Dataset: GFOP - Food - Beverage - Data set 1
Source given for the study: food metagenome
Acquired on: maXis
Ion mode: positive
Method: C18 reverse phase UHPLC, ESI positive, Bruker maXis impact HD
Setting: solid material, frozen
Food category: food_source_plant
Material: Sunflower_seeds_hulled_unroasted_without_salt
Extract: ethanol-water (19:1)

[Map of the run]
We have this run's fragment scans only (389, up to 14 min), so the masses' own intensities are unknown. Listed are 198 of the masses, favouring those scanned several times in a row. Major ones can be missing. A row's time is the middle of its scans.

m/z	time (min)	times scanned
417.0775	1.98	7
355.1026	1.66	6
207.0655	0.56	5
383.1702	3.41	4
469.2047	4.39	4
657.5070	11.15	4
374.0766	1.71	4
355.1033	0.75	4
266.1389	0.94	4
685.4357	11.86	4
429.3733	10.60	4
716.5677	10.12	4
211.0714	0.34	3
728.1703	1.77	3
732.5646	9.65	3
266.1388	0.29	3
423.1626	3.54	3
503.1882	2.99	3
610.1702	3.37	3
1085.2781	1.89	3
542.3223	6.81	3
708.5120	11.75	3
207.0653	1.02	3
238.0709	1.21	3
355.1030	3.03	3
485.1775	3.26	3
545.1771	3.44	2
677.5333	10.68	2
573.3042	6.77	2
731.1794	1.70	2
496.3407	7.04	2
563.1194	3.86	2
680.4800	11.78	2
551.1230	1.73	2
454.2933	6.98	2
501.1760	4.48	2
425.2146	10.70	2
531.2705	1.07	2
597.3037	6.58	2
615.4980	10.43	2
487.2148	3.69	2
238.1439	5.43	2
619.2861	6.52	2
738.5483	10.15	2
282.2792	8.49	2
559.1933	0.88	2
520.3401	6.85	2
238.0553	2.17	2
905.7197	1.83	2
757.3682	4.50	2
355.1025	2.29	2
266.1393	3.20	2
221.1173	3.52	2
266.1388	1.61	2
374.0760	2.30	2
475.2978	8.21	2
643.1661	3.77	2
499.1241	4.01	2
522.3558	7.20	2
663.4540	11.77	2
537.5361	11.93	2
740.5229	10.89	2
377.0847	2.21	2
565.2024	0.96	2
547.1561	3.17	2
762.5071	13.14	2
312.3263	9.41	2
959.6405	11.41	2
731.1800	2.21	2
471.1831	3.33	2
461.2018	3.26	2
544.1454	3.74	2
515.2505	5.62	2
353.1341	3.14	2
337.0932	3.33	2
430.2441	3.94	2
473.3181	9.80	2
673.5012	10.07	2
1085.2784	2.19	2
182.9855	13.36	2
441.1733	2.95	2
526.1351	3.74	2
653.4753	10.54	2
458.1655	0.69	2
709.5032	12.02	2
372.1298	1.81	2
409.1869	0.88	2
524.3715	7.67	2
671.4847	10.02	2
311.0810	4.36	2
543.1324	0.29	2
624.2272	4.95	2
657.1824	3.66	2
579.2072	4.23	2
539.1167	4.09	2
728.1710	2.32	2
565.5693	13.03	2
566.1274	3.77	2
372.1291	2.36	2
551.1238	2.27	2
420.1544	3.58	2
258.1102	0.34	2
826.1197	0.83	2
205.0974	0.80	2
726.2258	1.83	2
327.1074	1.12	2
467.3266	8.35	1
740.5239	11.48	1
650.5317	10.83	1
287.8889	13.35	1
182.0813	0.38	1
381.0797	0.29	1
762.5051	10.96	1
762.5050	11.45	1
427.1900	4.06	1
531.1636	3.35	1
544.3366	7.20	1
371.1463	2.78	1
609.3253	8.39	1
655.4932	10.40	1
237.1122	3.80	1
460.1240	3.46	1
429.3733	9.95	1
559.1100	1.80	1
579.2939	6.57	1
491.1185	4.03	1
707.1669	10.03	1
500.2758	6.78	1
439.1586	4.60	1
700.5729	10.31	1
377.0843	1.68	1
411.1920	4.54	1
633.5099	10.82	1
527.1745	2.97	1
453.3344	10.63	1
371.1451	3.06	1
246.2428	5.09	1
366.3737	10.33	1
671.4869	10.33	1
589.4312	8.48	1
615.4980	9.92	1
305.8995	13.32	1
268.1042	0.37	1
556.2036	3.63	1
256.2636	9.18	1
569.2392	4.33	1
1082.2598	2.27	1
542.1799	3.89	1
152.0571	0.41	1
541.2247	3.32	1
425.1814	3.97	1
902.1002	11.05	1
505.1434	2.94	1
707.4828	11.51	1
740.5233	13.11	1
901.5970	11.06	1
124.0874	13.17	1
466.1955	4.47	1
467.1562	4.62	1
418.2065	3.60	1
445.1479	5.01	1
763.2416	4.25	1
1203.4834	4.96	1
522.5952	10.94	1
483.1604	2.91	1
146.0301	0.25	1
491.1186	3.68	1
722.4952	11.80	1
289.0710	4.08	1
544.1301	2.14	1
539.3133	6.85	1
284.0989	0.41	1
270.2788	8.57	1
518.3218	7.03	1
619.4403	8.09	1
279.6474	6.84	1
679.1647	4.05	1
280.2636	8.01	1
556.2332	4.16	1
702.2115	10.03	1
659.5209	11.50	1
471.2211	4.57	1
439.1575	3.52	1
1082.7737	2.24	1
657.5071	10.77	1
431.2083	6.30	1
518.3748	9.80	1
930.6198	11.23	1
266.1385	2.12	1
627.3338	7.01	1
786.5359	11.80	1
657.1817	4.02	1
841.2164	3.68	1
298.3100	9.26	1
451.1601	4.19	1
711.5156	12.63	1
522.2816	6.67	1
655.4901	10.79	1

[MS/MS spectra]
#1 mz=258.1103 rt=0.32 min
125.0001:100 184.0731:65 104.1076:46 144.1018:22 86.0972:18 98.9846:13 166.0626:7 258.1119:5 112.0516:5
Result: [M+H]+ of Glycero-3-phosphocholine (C8H20NO6P); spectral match. C[N+](C)(C)CCOP(=O)([O-])OCC(O)CO Could also be LPE O-3:0 (CCCOCC(O)COP(=O)(O)OCCN). Belongs to Glycerophospholipids.
Fragment ions:
  86.0972 C5H12N+
  98.9846 H4O4P+
  104.1076 C5H14NO+
  125.0001 C2H6O4P+
  166.0626 C5H13NO3P+ (loss of C3H8O3)
  184.0731 C5H15NO4P+ (loss of C3H6O2)
  258.1119 precursor

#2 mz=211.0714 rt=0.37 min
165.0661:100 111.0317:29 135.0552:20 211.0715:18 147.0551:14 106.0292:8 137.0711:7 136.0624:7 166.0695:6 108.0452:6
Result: Tentatively 2-hydroxy-3-(pyridine-3-carbonylamino)propanoic acid, O=C(NCC(O)C(=O)O)c1cccnc1 (C9H10N2O4, [M+H]+). Class: Pyridines and derivatives.
Fragment ions:
  106.0292 C6H4NO+
  108.0452 C6H6NO+
  111.0317 C5H5NO2+•
  135.0552 C7H7N2O+ (loss of C2H4O3)
  137.0711 C7H9N2O+ (loss of C2H2O3)
  147.0551 C8H7N2O+ (loss of CH2O2 + H2O)
  165.0661 C8H9N2O2+ (loss of CH2O2)
  211.0715 precursor
Possible structures for C9H10N2O4 [M+H]+ (probability):
  2-hydroxy-3-(pyridine-3-carbonylamino)propanoic acid, O=C(NCC(O)C(=O)O)c1cccnc1 66%
  not listed 34%

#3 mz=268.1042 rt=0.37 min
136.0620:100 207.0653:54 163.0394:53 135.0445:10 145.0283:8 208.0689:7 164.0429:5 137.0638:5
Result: Likely Adenosine, Nc1ncnc2c1ncn2C1OC(CO)C(O)C1O (C10H13N5O4, [M+H]+). Class: Purine nucleosides.
Fragment ions:
  136.0620 C5H6N5+ protonated adenine
Possible structures for C10H13N5O4 [M+H]+ (probability):
  Adenosine, Nc1ncnc2c1ncn2C1OC(CO)C(O)C1O 74%
  not listed 26%

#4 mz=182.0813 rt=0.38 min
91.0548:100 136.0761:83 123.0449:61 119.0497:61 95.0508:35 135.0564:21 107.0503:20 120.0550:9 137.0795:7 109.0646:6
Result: Level 2: Tyrosine | C9H11NO3 | [M+H]+ | NC(Cc1ccc(O)cc1)C(=O)O Ambiguous: 3-Hydroxyphenylalanine (NC(Cc1cccc(O)c1)C(=O)O) fits too. Compound class: Organic acids and derivatives > Carboxylic acids and derivatives.
Fragment ions:
  91.0548 C7H7+ (loss of C2H5NO3)
  119.0497 C8H7O+ (loss of CH5NO2)
  123.0449 C7H7O2+ (loss of C2H5NO)
  136.0761 C8H10NO+ (loss of CH2O2)

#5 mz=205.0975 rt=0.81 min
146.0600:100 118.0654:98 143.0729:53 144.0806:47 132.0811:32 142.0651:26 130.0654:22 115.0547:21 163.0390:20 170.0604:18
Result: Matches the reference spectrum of Tryptophan. Formula C11H12N2O2, ion [M+H]+, structure NC(Cc1c[nH]c2ccccc12)C(=O)O. Belongs to Organoheterocyclic compounds / Indoles and derivatives.
Fragment ions:
  115.0547 C9H7+ (loss of C2H6N2O2)
  118.0654 C8H8N+ (loss of C3H5NO2)
  130.0654 C9H8N+ indolylmethyl (quinolinium)
  132.0811 C9H10N+ (loss of C2H3NO2)
  142.0651 C10H8N+ (loss of CH5NO2)
  143.0729 C10H9N+•
  144.0806 C10H10N+ (loss of CH3NO2)
  146.0600 C9H8NO+ (loss of C2H5NO)
  170.0604 C11H8NO+ (loss of H2O + NH3)

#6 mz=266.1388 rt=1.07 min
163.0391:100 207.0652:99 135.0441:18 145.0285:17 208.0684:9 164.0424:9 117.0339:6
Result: Putatively Caffeoylcholine (C14H20NO4, [M]+): C[N+](C)(C)CCOC(=O)C=Cc1ccc(O)c(O)c1.
Fragment ions:
  117.0339 C8H5O+
  135.0441 C8H7O2+
  145.0285 C9H5O2+
  207.0652 C11H11O4+ (loss of C3H9N)

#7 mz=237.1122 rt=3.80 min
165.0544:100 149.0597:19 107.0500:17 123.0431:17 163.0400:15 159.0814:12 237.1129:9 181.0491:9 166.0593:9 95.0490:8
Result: Neutral formula C13H16O4 ([M+H]+); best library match 1-[3-hydroxy-2-(2-hydroxypropan-2-yl)-2,3-dihydro-1-benzofuran-5-yl]ethanone, SMILES CC(=O)c1ccc2c(c1)C(O)C(C(C)(C)O)O2. Compound class: Benzene and substituted derivatives.
Fragment ions:
  95.0490 C6H7O+
  107.0500 C7H7O+
  149.0597 C9H9O2+ (loss of C4H8O2)
  159.0814 C11H11O+ (loss of C2H6O3)
  165.0544 C9H9O3+ (loss of C4H8O)
  181.0491 C9H9O4+ (loss of C4H8)
  237.1129 precursor

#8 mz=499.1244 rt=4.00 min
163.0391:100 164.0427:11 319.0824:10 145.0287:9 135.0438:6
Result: Level 2: Isochlorogenic acid A | C25H24O12 | [M+H-H2O]+ | O=C(C=Cc1ccc(O)c(O)c1)OC1CC(O)(C(=O)O)CC(OC(=O)C=Cc2ccc(O)c(O)c2)C1O Could also be Cynarin (O=C(C=Cc1ccc(O)c(O)c1)OC1CC(OC(=O)C=Cc2ccc(O)c(O)c2)(C(=O)O)CC(O)C1O). Belongs to Organic oxygen compounds / Organooxygen compounds.
Fragment ions:
  135.0438 C8H7O2+
  145.0287 C9H5O2+
  319.0824 C16H15O7+

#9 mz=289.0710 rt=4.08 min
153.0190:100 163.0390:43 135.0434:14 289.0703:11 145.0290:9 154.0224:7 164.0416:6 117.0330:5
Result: Level 2: Eriodictyol | C15H12O6 | [M+H]+ | O1c2cc(O)cc(O)c2C(=O)CC1c1ccc(O)c(O)c1 The spectrum does not separate it from O=C1c2cc(O)cc(O)c2OCC1c1ccc(O)c(O)c1. Compound class: Phenylpropanoids and polyketides > Flavonoids.
Fragment ions:
  117.0330 C8H5O+
  135.0434 C8H7O2+
  145.0290 C9H5O2+
  153.0190 C7H5O4+
  289.0703 precursor

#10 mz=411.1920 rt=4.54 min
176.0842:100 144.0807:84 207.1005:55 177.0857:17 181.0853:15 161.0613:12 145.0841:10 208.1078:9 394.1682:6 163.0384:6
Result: Tentatively COc1cc(C=CC(=O)NCCCCNC(=O)C=Cc2ccc(O)cc2)ccc1O (C23H26N2O5, [M+H]+). Class: Cinnamic acids and derivatives. This scan alone may not settle the call.
Fragment ions:
  144.0807 C10H10N+
  176.0842 C11H12O2+•
  181.0853 C10H13O3+
Possible structures for C23H26N2O5 [M+H]+ (probability):
  COc1cc(C=CC(=O)NCCCCNC(=O)C=Cc2ccc(O)cc2)ccc1O 68%
  Coumaroyl feruloylputrescine, COc1cc(C=CC(=O)N(CCCCN)C(=O)C=Cc2ccc(O)cc2)ccc1O 4%
  not listed 28%

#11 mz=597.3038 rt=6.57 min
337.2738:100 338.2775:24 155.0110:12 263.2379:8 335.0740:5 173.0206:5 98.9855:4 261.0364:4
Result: A weak lead: LPI 18:2, C27H49O12P, [M+H]+.
Fragment ions:
  155.0110 C3H8O5P+
  173.0206 C3H10O6P+
  261.0364 C6H14O9P+
  263.2379 C18H31O+
  335.0740 C9H20O11P+
  337.2738 C21H37O3+

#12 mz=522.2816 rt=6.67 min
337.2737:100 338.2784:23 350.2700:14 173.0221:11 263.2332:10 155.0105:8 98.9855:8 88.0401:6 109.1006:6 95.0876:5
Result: Probably LPS 18:2, C24H44NO9P, as [M+H]+.
Fragment ions:
  88.0401 C3H6NO2+
  109.1006 C8H13+
  155.0105 C3H8O5P+
  173.0221 C3H10O6P+
  337.2737 C21H37O3+
  350.2700 C21H36NO3+

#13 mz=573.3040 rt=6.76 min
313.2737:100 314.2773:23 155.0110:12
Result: Probably LPI 16:0, C25H49O12P, as [M+H]+.
Fragment ions:
  155.0110 C3H8O5P+
  313.2737 C19H37O3+

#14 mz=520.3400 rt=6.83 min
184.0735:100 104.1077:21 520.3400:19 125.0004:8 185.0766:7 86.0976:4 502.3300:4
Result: [M+H]+ of LPC 18:2, C26H50NO7P (rule-based lipid annotation). The chain is known only by its carbons and double bonds.
Fragment ions:
  104.1077 C5H14NO+
  125.0004 C2H6O4P+
  184.0735 C5H15NO4P+
  502.3300 C26H49NO6P+ (loss of H2O)
  520.3400 precursor

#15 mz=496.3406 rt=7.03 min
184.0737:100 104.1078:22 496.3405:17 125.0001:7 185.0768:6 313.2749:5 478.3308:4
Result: LPC 16:0, C24H50NO7P, [M+H]+; lysophosphatidylcholine by its class-specific fragments.
Fragment ions:
  104.1078 C5H14NO+
  125.0001 C2H6O4P+
  184.0737 C5H15NO4P+
  313.2749 C19H37O3+
  478.3308 C24H49NO6P+ (loss of H2O)
  496.3405 precursor

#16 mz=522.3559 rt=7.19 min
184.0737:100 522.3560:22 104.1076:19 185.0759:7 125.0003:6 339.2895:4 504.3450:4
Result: [M+H]+ of LPC 18:1, C26H52NO7P (rule-based lipid annotation).
Fragment ions:
  104.1076 C5H14NO+
  125.0003 C2H6O4P+
  184.0737 C5H15NO4P+
  339.2895 C21H39O3+
  504.3450 C26H51NO6P+ (loss of H2O)
  522.3560 precursor

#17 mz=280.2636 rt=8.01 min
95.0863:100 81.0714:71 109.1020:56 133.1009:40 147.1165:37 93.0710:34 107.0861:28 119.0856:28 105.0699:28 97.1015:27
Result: A weak lead: FA 18:2 amide, C18H33NO, [M+H]+.
Fragment ions:
  93.0710 C7H9+
  95.0863 C7H11+
  97.1015 C7H13+
  105.0699 C8H9+
  107.0861 C8H11+
  109.1020 C8H13+
  119.0856 C9H11+
  133.1009 C10H13+
  147.1165 C11H15+

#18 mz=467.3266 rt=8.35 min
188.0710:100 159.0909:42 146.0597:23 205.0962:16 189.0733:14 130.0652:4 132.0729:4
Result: [M+H]+ of FA 18:2 amide of tryptophan, C29H42N2O3; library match, given at the level the spectrum supports. Class: N-acyl amide.
Fragment ions:
  130.0652 C9H8N+
  146.0597 C9H8NO+
  188.0710 C11H10NO2+

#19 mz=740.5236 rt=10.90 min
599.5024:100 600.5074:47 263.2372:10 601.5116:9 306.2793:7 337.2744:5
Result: Fragments are those of a phosphatidylethanolamine. Mass fits PE 36:4, C41H74NO8P, as [M+H]+.
Fragment ions:
  263.2372 C18H31O+
  306.2793 C20H36NO+
  337.2744 C21H37O3+
  599.5024 C39H67O4+

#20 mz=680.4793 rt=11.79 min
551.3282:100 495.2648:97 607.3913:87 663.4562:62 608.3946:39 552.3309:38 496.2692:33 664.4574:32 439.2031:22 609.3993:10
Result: Likely Tris(2,4-di-tert-butylphenyl)phosphate, CC(C)(C)c1ccc(OP(=O)(Oc2ccc(C(C)(C)C)cc2C(C)(C)C)Oc2ccc(C(C)(C)C)cc2C(C)(C)C)c(C(C)(C)C)c1 (C42H63O4P, [M+NH4]+). Class: Organic phosphoric acids and derivatives.
Fragment ions:
  439.2031 C26H32O4P+
  495.2648 C30H40O4P+
  551.3282 C34H48O4P+
  607.3913 C38H56O4P+ (loss of C4H11N)
  663.4562 C42H64O4P+ (loss of NH3)
Possible structures for C42H63O4P [M+NH4]+ (probability):
  Tris(2,4-di-tert-butylphenyl)phosphate, CC(C)(C)c1ccc(OP(=O)(Oc2ccc(C(C)(C)C)cc2C(C)(C)C)Oc2ccc(C(C)(C)C)cc2C(C)(C)C)c(C(C)(C)C)c1 80%
  not listed 20%

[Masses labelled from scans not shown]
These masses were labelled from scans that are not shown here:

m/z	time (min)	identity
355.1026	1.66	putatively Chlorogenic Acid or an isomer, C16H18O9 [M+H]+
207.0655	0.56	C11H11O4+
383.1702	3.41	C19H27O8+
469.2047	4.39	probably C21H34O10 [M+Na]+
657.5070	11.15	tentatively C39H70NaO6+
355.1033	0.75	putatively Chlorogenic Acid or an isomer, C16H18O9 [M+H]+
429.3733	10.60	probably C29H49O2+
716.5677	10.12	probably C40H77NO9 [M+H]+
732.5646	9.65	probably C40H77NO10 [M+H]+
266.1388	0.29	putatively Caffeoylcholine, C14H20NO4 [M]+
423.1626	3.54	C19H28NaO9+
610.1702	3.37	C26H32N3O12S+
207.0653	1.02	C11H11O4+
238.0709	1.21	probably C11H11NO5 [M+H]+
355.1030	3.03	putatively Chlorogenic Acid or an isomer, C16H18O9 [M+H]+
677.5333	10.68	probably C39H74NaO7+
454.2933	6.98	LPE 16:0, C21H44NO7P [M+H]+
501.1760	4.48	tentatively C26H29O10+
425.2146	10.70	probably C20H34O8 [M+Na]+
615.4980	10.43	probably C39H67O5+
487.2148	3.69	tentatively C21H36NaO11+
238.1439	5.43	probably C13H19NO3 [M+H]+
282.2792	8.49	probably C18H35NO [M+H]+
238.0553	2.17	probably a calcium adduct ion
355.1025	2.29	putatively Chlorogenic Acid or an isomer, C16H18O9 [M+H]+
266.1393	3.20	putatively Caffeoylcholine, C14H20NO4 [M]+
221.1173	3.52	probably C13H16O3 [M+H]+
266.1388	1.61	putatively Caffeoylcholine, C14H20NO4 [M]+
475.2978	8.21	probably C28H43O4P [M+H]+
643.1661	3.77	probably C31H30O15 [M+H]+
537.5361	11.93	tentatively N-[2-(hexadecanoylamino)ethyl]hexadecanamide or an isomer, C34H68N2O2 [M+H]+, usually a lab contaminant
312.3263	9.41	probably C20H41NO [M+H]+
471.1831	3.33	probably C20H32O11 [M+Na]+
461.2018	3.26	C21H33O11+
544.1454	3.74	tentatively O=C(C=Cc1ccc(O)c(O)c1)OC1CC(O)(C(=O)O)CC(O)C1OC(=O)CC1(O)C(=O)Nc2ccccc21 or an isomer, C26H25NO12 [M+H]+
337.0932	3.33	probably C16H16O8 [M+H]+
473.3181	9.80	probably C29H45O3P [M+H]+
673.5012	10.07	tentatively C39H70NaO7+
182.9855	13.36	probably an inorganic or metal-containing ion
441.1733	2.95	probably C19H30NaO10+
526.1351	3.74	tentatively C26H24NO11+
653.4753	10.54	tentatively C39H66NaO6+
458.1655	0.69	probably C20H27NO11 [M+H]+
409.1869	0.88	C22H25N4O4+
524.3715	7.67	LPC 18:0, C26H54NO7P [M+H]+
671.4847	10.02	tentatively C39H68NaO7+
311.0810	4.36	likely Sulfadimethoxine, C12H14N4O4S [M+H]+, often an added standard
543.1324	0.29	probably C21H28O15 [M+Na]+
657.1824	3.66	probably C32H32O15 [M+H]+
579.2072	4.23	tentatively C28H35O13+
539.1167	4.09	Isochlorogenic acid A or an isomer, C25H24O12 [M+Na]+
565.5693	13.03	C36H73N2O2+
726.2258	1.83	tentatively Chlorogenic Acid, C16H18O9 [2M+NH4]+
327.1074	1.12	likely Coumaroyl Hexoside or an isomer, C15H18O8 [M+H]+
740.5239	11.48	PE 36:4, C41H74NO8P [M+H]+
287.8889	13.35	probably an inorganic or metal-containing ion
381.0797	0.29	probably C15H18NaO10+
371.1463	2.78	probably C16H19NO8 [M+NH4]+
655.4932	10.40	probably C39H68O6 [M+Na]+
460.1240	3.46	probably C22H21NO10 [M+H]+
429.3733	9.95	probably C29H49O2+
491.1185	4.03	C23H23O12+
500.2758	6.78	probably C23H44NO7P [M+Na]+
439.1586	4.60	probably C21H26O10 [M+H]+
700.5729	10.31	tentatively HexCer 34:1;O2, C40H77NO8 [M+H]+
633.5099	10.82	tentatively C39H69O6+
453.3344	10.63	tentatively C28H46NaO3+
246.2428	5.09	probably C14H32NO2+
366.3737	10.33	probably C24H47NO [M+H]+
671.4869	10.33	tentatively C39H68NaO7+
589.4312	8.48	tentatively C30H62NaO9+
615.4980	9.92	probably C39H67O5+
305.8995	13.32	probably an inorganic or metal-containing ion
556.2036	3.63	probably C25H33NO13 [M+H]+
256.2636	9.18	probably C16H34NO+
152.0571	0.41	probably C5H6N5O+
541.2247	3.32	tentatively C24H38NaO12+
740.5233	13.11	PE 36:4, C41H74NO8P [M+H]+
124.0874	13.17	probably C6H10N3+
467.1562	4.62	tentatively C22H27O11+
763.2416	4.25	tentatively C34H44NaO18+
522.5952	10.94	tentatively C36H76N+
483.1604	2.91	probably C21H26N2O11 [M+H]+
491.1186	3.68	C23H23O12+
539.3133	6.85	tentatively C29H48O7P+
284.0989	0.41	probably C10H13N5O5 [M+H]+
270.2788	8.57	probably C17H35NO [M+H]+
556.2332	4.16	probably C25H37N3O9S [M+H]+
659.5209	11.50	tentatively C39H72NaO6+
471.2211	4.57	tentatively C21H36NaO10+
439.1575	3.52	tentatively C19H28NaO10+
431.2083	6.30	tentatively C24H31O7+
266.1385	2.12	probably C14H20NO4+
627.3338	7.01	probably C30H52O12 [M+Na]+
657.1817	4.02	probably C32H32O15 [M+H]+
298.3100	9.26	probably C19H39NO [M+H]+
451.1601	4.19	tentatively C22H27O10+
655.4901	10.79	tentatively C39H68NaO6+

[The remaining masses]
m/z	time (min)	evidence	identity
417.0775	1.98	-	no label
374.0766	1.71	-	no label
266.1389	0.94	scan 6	putatively Caffeoylcholine, C14H20NO4 [M]+
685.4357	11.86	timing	probably [M+Na]+ of the molecule that gives 680.4800 (likely Tris(2,4-di-tert-butylphenyl)phosphate), usually a lab contaminant
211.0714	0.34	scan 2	tentatively 2-hydroxy-3-(pyridine-3-carbonylamino)propanoic acid, C9H10N2O4 [M+H]+
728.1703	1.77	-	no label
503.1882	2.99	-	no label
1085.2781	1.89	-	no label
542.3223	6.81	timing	probably [M+Na]+ of the molecule that gives 520.3401 (LPC 18:2)
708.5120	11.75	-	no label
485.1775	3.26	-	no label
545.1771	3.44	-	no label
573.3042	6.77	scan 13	likely LPI 16:0, C25H49O12P [M+H]+
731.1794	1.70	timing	probably [2M+Na]+ of the molecule that gives 355.1026 (putatively Chlorogenic Acid or an isomer)
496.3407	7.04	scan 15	LPC 16:0, C24H50NO7P [M+H]+
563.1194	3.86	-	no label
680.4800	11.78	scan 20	likely Tris(2,4-di-tert-butylphenyl)phosphate, C42H63O4P [M+NH4]+, usually a lab contaminant
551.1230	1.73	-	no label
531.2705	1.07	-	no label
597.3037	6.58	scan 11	tentatively LPI 18:2, C27H49O12P [M+H]+
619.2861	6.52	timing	probably [M+Na]+ of the molecule that gives 597.3037 (tentatively LPI 18:2)
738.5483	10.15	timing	probably [M+Na]+ of the molecule that gives 716.5677 (C40H77NO9)
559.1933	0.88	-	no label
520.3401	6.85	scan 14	LPC 18:2, C26H50NO7P [M+H]+
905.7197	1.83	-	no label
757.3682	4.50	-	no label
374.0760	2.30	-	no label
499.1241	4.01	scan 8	putatively Isochlorogenic acid A or an isomer, C25H24O12 [M+H-H2O]+
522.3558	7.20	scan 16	LPC 18:1, C26H52NO7P [M+H]+
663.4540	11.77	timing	probably [M+H]+ of the molecule that gives 680.4800 (likely Tris(2,4-di-tert-butylphenyl)phosphate), usually a lab contaminant
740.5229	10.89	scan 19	PE 36:4, C41H74NO8P [M+H]+
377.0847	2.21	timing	probably [M+Na]+ of the molecule that gives 355.1025 (putatively Chlorogenic Acid or an isomer)
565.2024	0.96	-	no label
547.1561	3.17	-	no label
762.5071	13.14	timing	probably [M+Na]+ of the molecule that gives 740.5233 (PE 36:4)
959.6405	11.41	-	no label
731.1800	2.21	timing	probably [2M+Na]+ of the molecule that gives 355.1025 (putatively Chlorogenic Acid or an isomer)
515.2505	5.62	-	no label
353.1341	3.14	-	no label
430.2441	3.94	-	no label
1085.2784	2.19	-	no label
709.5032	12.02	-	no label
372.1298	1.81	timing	probably [M+NH4]+ of the molecule that gives 726.2258 (tentatively Chlorogenic Acid)
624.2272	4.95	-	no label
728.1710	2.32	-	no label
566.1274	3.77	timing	probably [M+Na]+ of the molecule that gives 544.1454 (C26H25NO12)
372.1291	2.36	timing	probably [M+NH4]+ of the molecule that gives 355.1025 (putatively Chlorogenic Acid or an isomer)
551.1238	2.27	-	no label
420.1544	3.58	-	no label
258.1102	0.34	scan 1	putatively Glycero-3-phosphocholine or an isomer, C8H20NO6P [M+H]+
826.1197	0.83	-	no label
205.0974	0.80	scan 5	putatively Tryptophan, C11H12N2O2 [M+H]+
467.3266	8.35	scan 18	putatively FA 18:2 amide of tryptophan, C29H42N2O3 [M+H]+
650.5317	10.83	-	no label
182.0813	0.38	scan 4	putatively Tyrosine or an isomer, C9H11NO3 [M+H]+
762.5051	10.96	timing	probably [M+Na]+ of the molecule that gives 740.5229 (PE 36:4)
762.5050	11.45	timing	probably [M+Na]+ of the molecule that gives 740.5239 (PE 36:4)
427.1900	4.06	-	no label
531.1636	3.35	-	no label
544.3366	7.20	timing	probably [M+Na]+ of the molecule that gives 522.3558 (LPC 18:1)
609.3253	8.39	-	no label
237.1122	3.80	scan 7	putatively 1-[3-hydroxy-2-(2-hydroxypropan-2-yl)-2,3-dihydro-1-benzofuran-5-yl]ethanone, C13H16O4 [M+H]+
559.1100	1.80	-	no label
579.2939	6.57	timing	probably [M+H-H2O]+ of the molecule that gives 597.3037 (tentatively LPI 18:2)
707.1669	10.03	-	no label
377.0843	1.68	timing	probably [M+Na]+ of the molecule that gives 355.1026 (putatively Chlorogenic Acid or an isomer)
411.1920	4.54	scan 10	tentatively COc1cc(C=CC(=O)NCCCCNC(=O)C=Cc2ccc(O)cc2)ccc1O, C23H26N2O5 [M+H]+
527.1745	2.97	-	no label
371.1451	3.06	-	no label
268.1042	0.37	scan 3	likely Adenosine, C10H13N5O4 [M+H]+
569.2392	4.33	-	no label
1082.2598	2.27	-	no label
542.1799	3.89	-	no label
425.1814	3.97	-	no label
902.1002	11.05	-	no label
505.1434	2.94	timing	probably [M+Na]+ of the molecule that gives 483.1604 (C21H26N2O11)
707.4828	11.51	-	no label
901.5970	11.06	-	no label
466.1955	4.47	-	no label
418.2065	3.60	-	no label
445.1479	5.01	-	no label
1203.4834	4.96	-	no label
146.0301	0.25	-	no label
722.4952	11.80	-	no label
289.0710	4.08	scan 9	putatively Eriodictyol or an isomer, C15H12O6 [M+H]+
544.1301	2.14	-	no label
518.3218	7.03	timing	probably [M+Na]+ of the molecule that gives 496.3407 (LPC 16:0)
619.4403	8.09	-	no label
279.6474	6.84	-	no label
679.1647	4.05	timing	probably [M+Na]+ of the molecule that gives 657.1817 (C32H32O15)
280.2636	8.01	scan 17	tentatively FA 18:2 amide, C18H33NO [M+H]+
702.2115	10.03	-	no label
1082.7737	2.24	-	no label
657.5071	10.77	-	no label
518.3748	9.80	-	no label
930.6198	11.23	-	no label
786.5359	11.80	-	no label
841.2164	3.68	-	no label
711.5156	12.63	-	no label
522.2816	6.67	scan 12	likely LPS 18:2, C24H44NO9P [M+H]+

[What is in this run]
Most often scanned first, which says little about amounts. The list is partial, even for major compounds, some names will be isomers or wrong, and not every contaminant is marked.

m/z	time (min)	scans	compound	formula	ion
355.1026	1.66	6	putatively Chlorogenic Acid or an isomer	C16H18O9	[M+H]+
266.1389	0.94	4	putatively Caffeoylcholine	C14H20NO4	[M]+
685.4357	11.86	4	likely Tris(2,4-di-tert-butylphenyl)phosphate, usually a lab contaminant	C42H63O4P	probably [M+Na]+
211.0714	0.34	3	tentatively 2-hydroxy-3-(pyridine-3-carbonylamino)propanoic acid	C9H10N2O4	[M+H]+
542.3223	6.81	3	LPC 18:2	C26H50NO7P	probably [M+Na]+
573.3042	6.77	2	likely LPI 16:0	C25H49O12P	[M+H]+
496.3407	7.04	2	LPC 16:0	C24H50NO7P	[M+H]+
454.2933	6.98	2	LPE 16:0	C21H44NO7P	[M+H]+
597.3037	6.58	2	tentatively LPI 18:2	C27H49O12P	[M+H]+
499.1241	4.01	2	putatively Isochlorogenic acid A or an isomer	C25H24O12	[M+H-H2O]+
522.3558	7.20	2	LPC 18:1	C26H52NO7P	[M+H]+
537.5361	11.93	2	tentatively N-[2-(hexadecanoylamino)ethyl]hexadecanamide or an isomer, usually a lab contaminant	C34H68N2O2	[M+H]+
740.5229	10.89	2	PE 36:4	C41H74NO8P	[M+H]+
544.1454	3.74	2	tentatively O=C(C=Cc1ccc(O)c(O)c1)OC1CC(O)(C(=O)O)CC(O)C1OC(=O)CC1(O)C(=O)Nc2ccccc21 or an isomer	C26H25NO12	[M+H]+
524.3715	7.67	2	LPC 18:0	C26H54NO7P	[M+H]+
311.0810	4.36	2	likely Sulfadimethoxine, often an added standard	C12H14N4O4S	[M+H]+
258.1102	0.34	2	putatively Glycero-3-phosphocholine or an isomer	C8H20NO6P	[M+H]+
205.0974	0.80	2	putatively Tryptophan	C11H12N2O2	[M+H]+
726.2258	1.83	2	tentatively Chlorogenic Acid	C16H18O9	[2M+NH4]+
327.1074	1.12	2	likely Coumaroyl Hexoside or an isomer	C15H18O8	[M+H]+
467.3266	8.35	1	putatively FA 18:2 amide of tryptophan	C29H42N2O3	[M+H]+
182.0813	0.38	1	putatively Tyrosine or an isomer	C9H11NO3	[M+H]+
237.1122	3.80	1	putatively 1-[3-hydroxy-2-(2-hydroxypropan-2-yl)-2,3-dihydro-1-benzofuran-5-yl]ethanone	C13H16O4	[M+H]+
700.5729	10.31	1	tentatively HexCer 34:1;O2	C40H77NO8	[M+H]+
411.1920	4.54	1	tentatively COc1cc(C=CC(=O)NCCCCNC(=O)C=Cc2ccc(O)cc2)ccc1O	C23H26N2O5	[M+H]+
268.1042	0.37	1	likely Adenosine	C10H13N5O4	[M+H]+
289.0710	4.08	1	putatively Eriodictyol or an isomer	C15H12O6	[M+H]+
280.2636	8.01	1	tentatively FA 18:2 amide	C18H33NO	[M+H]+
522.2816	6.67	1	likely LPS 18:2	C24H44NO9P	[M+H]+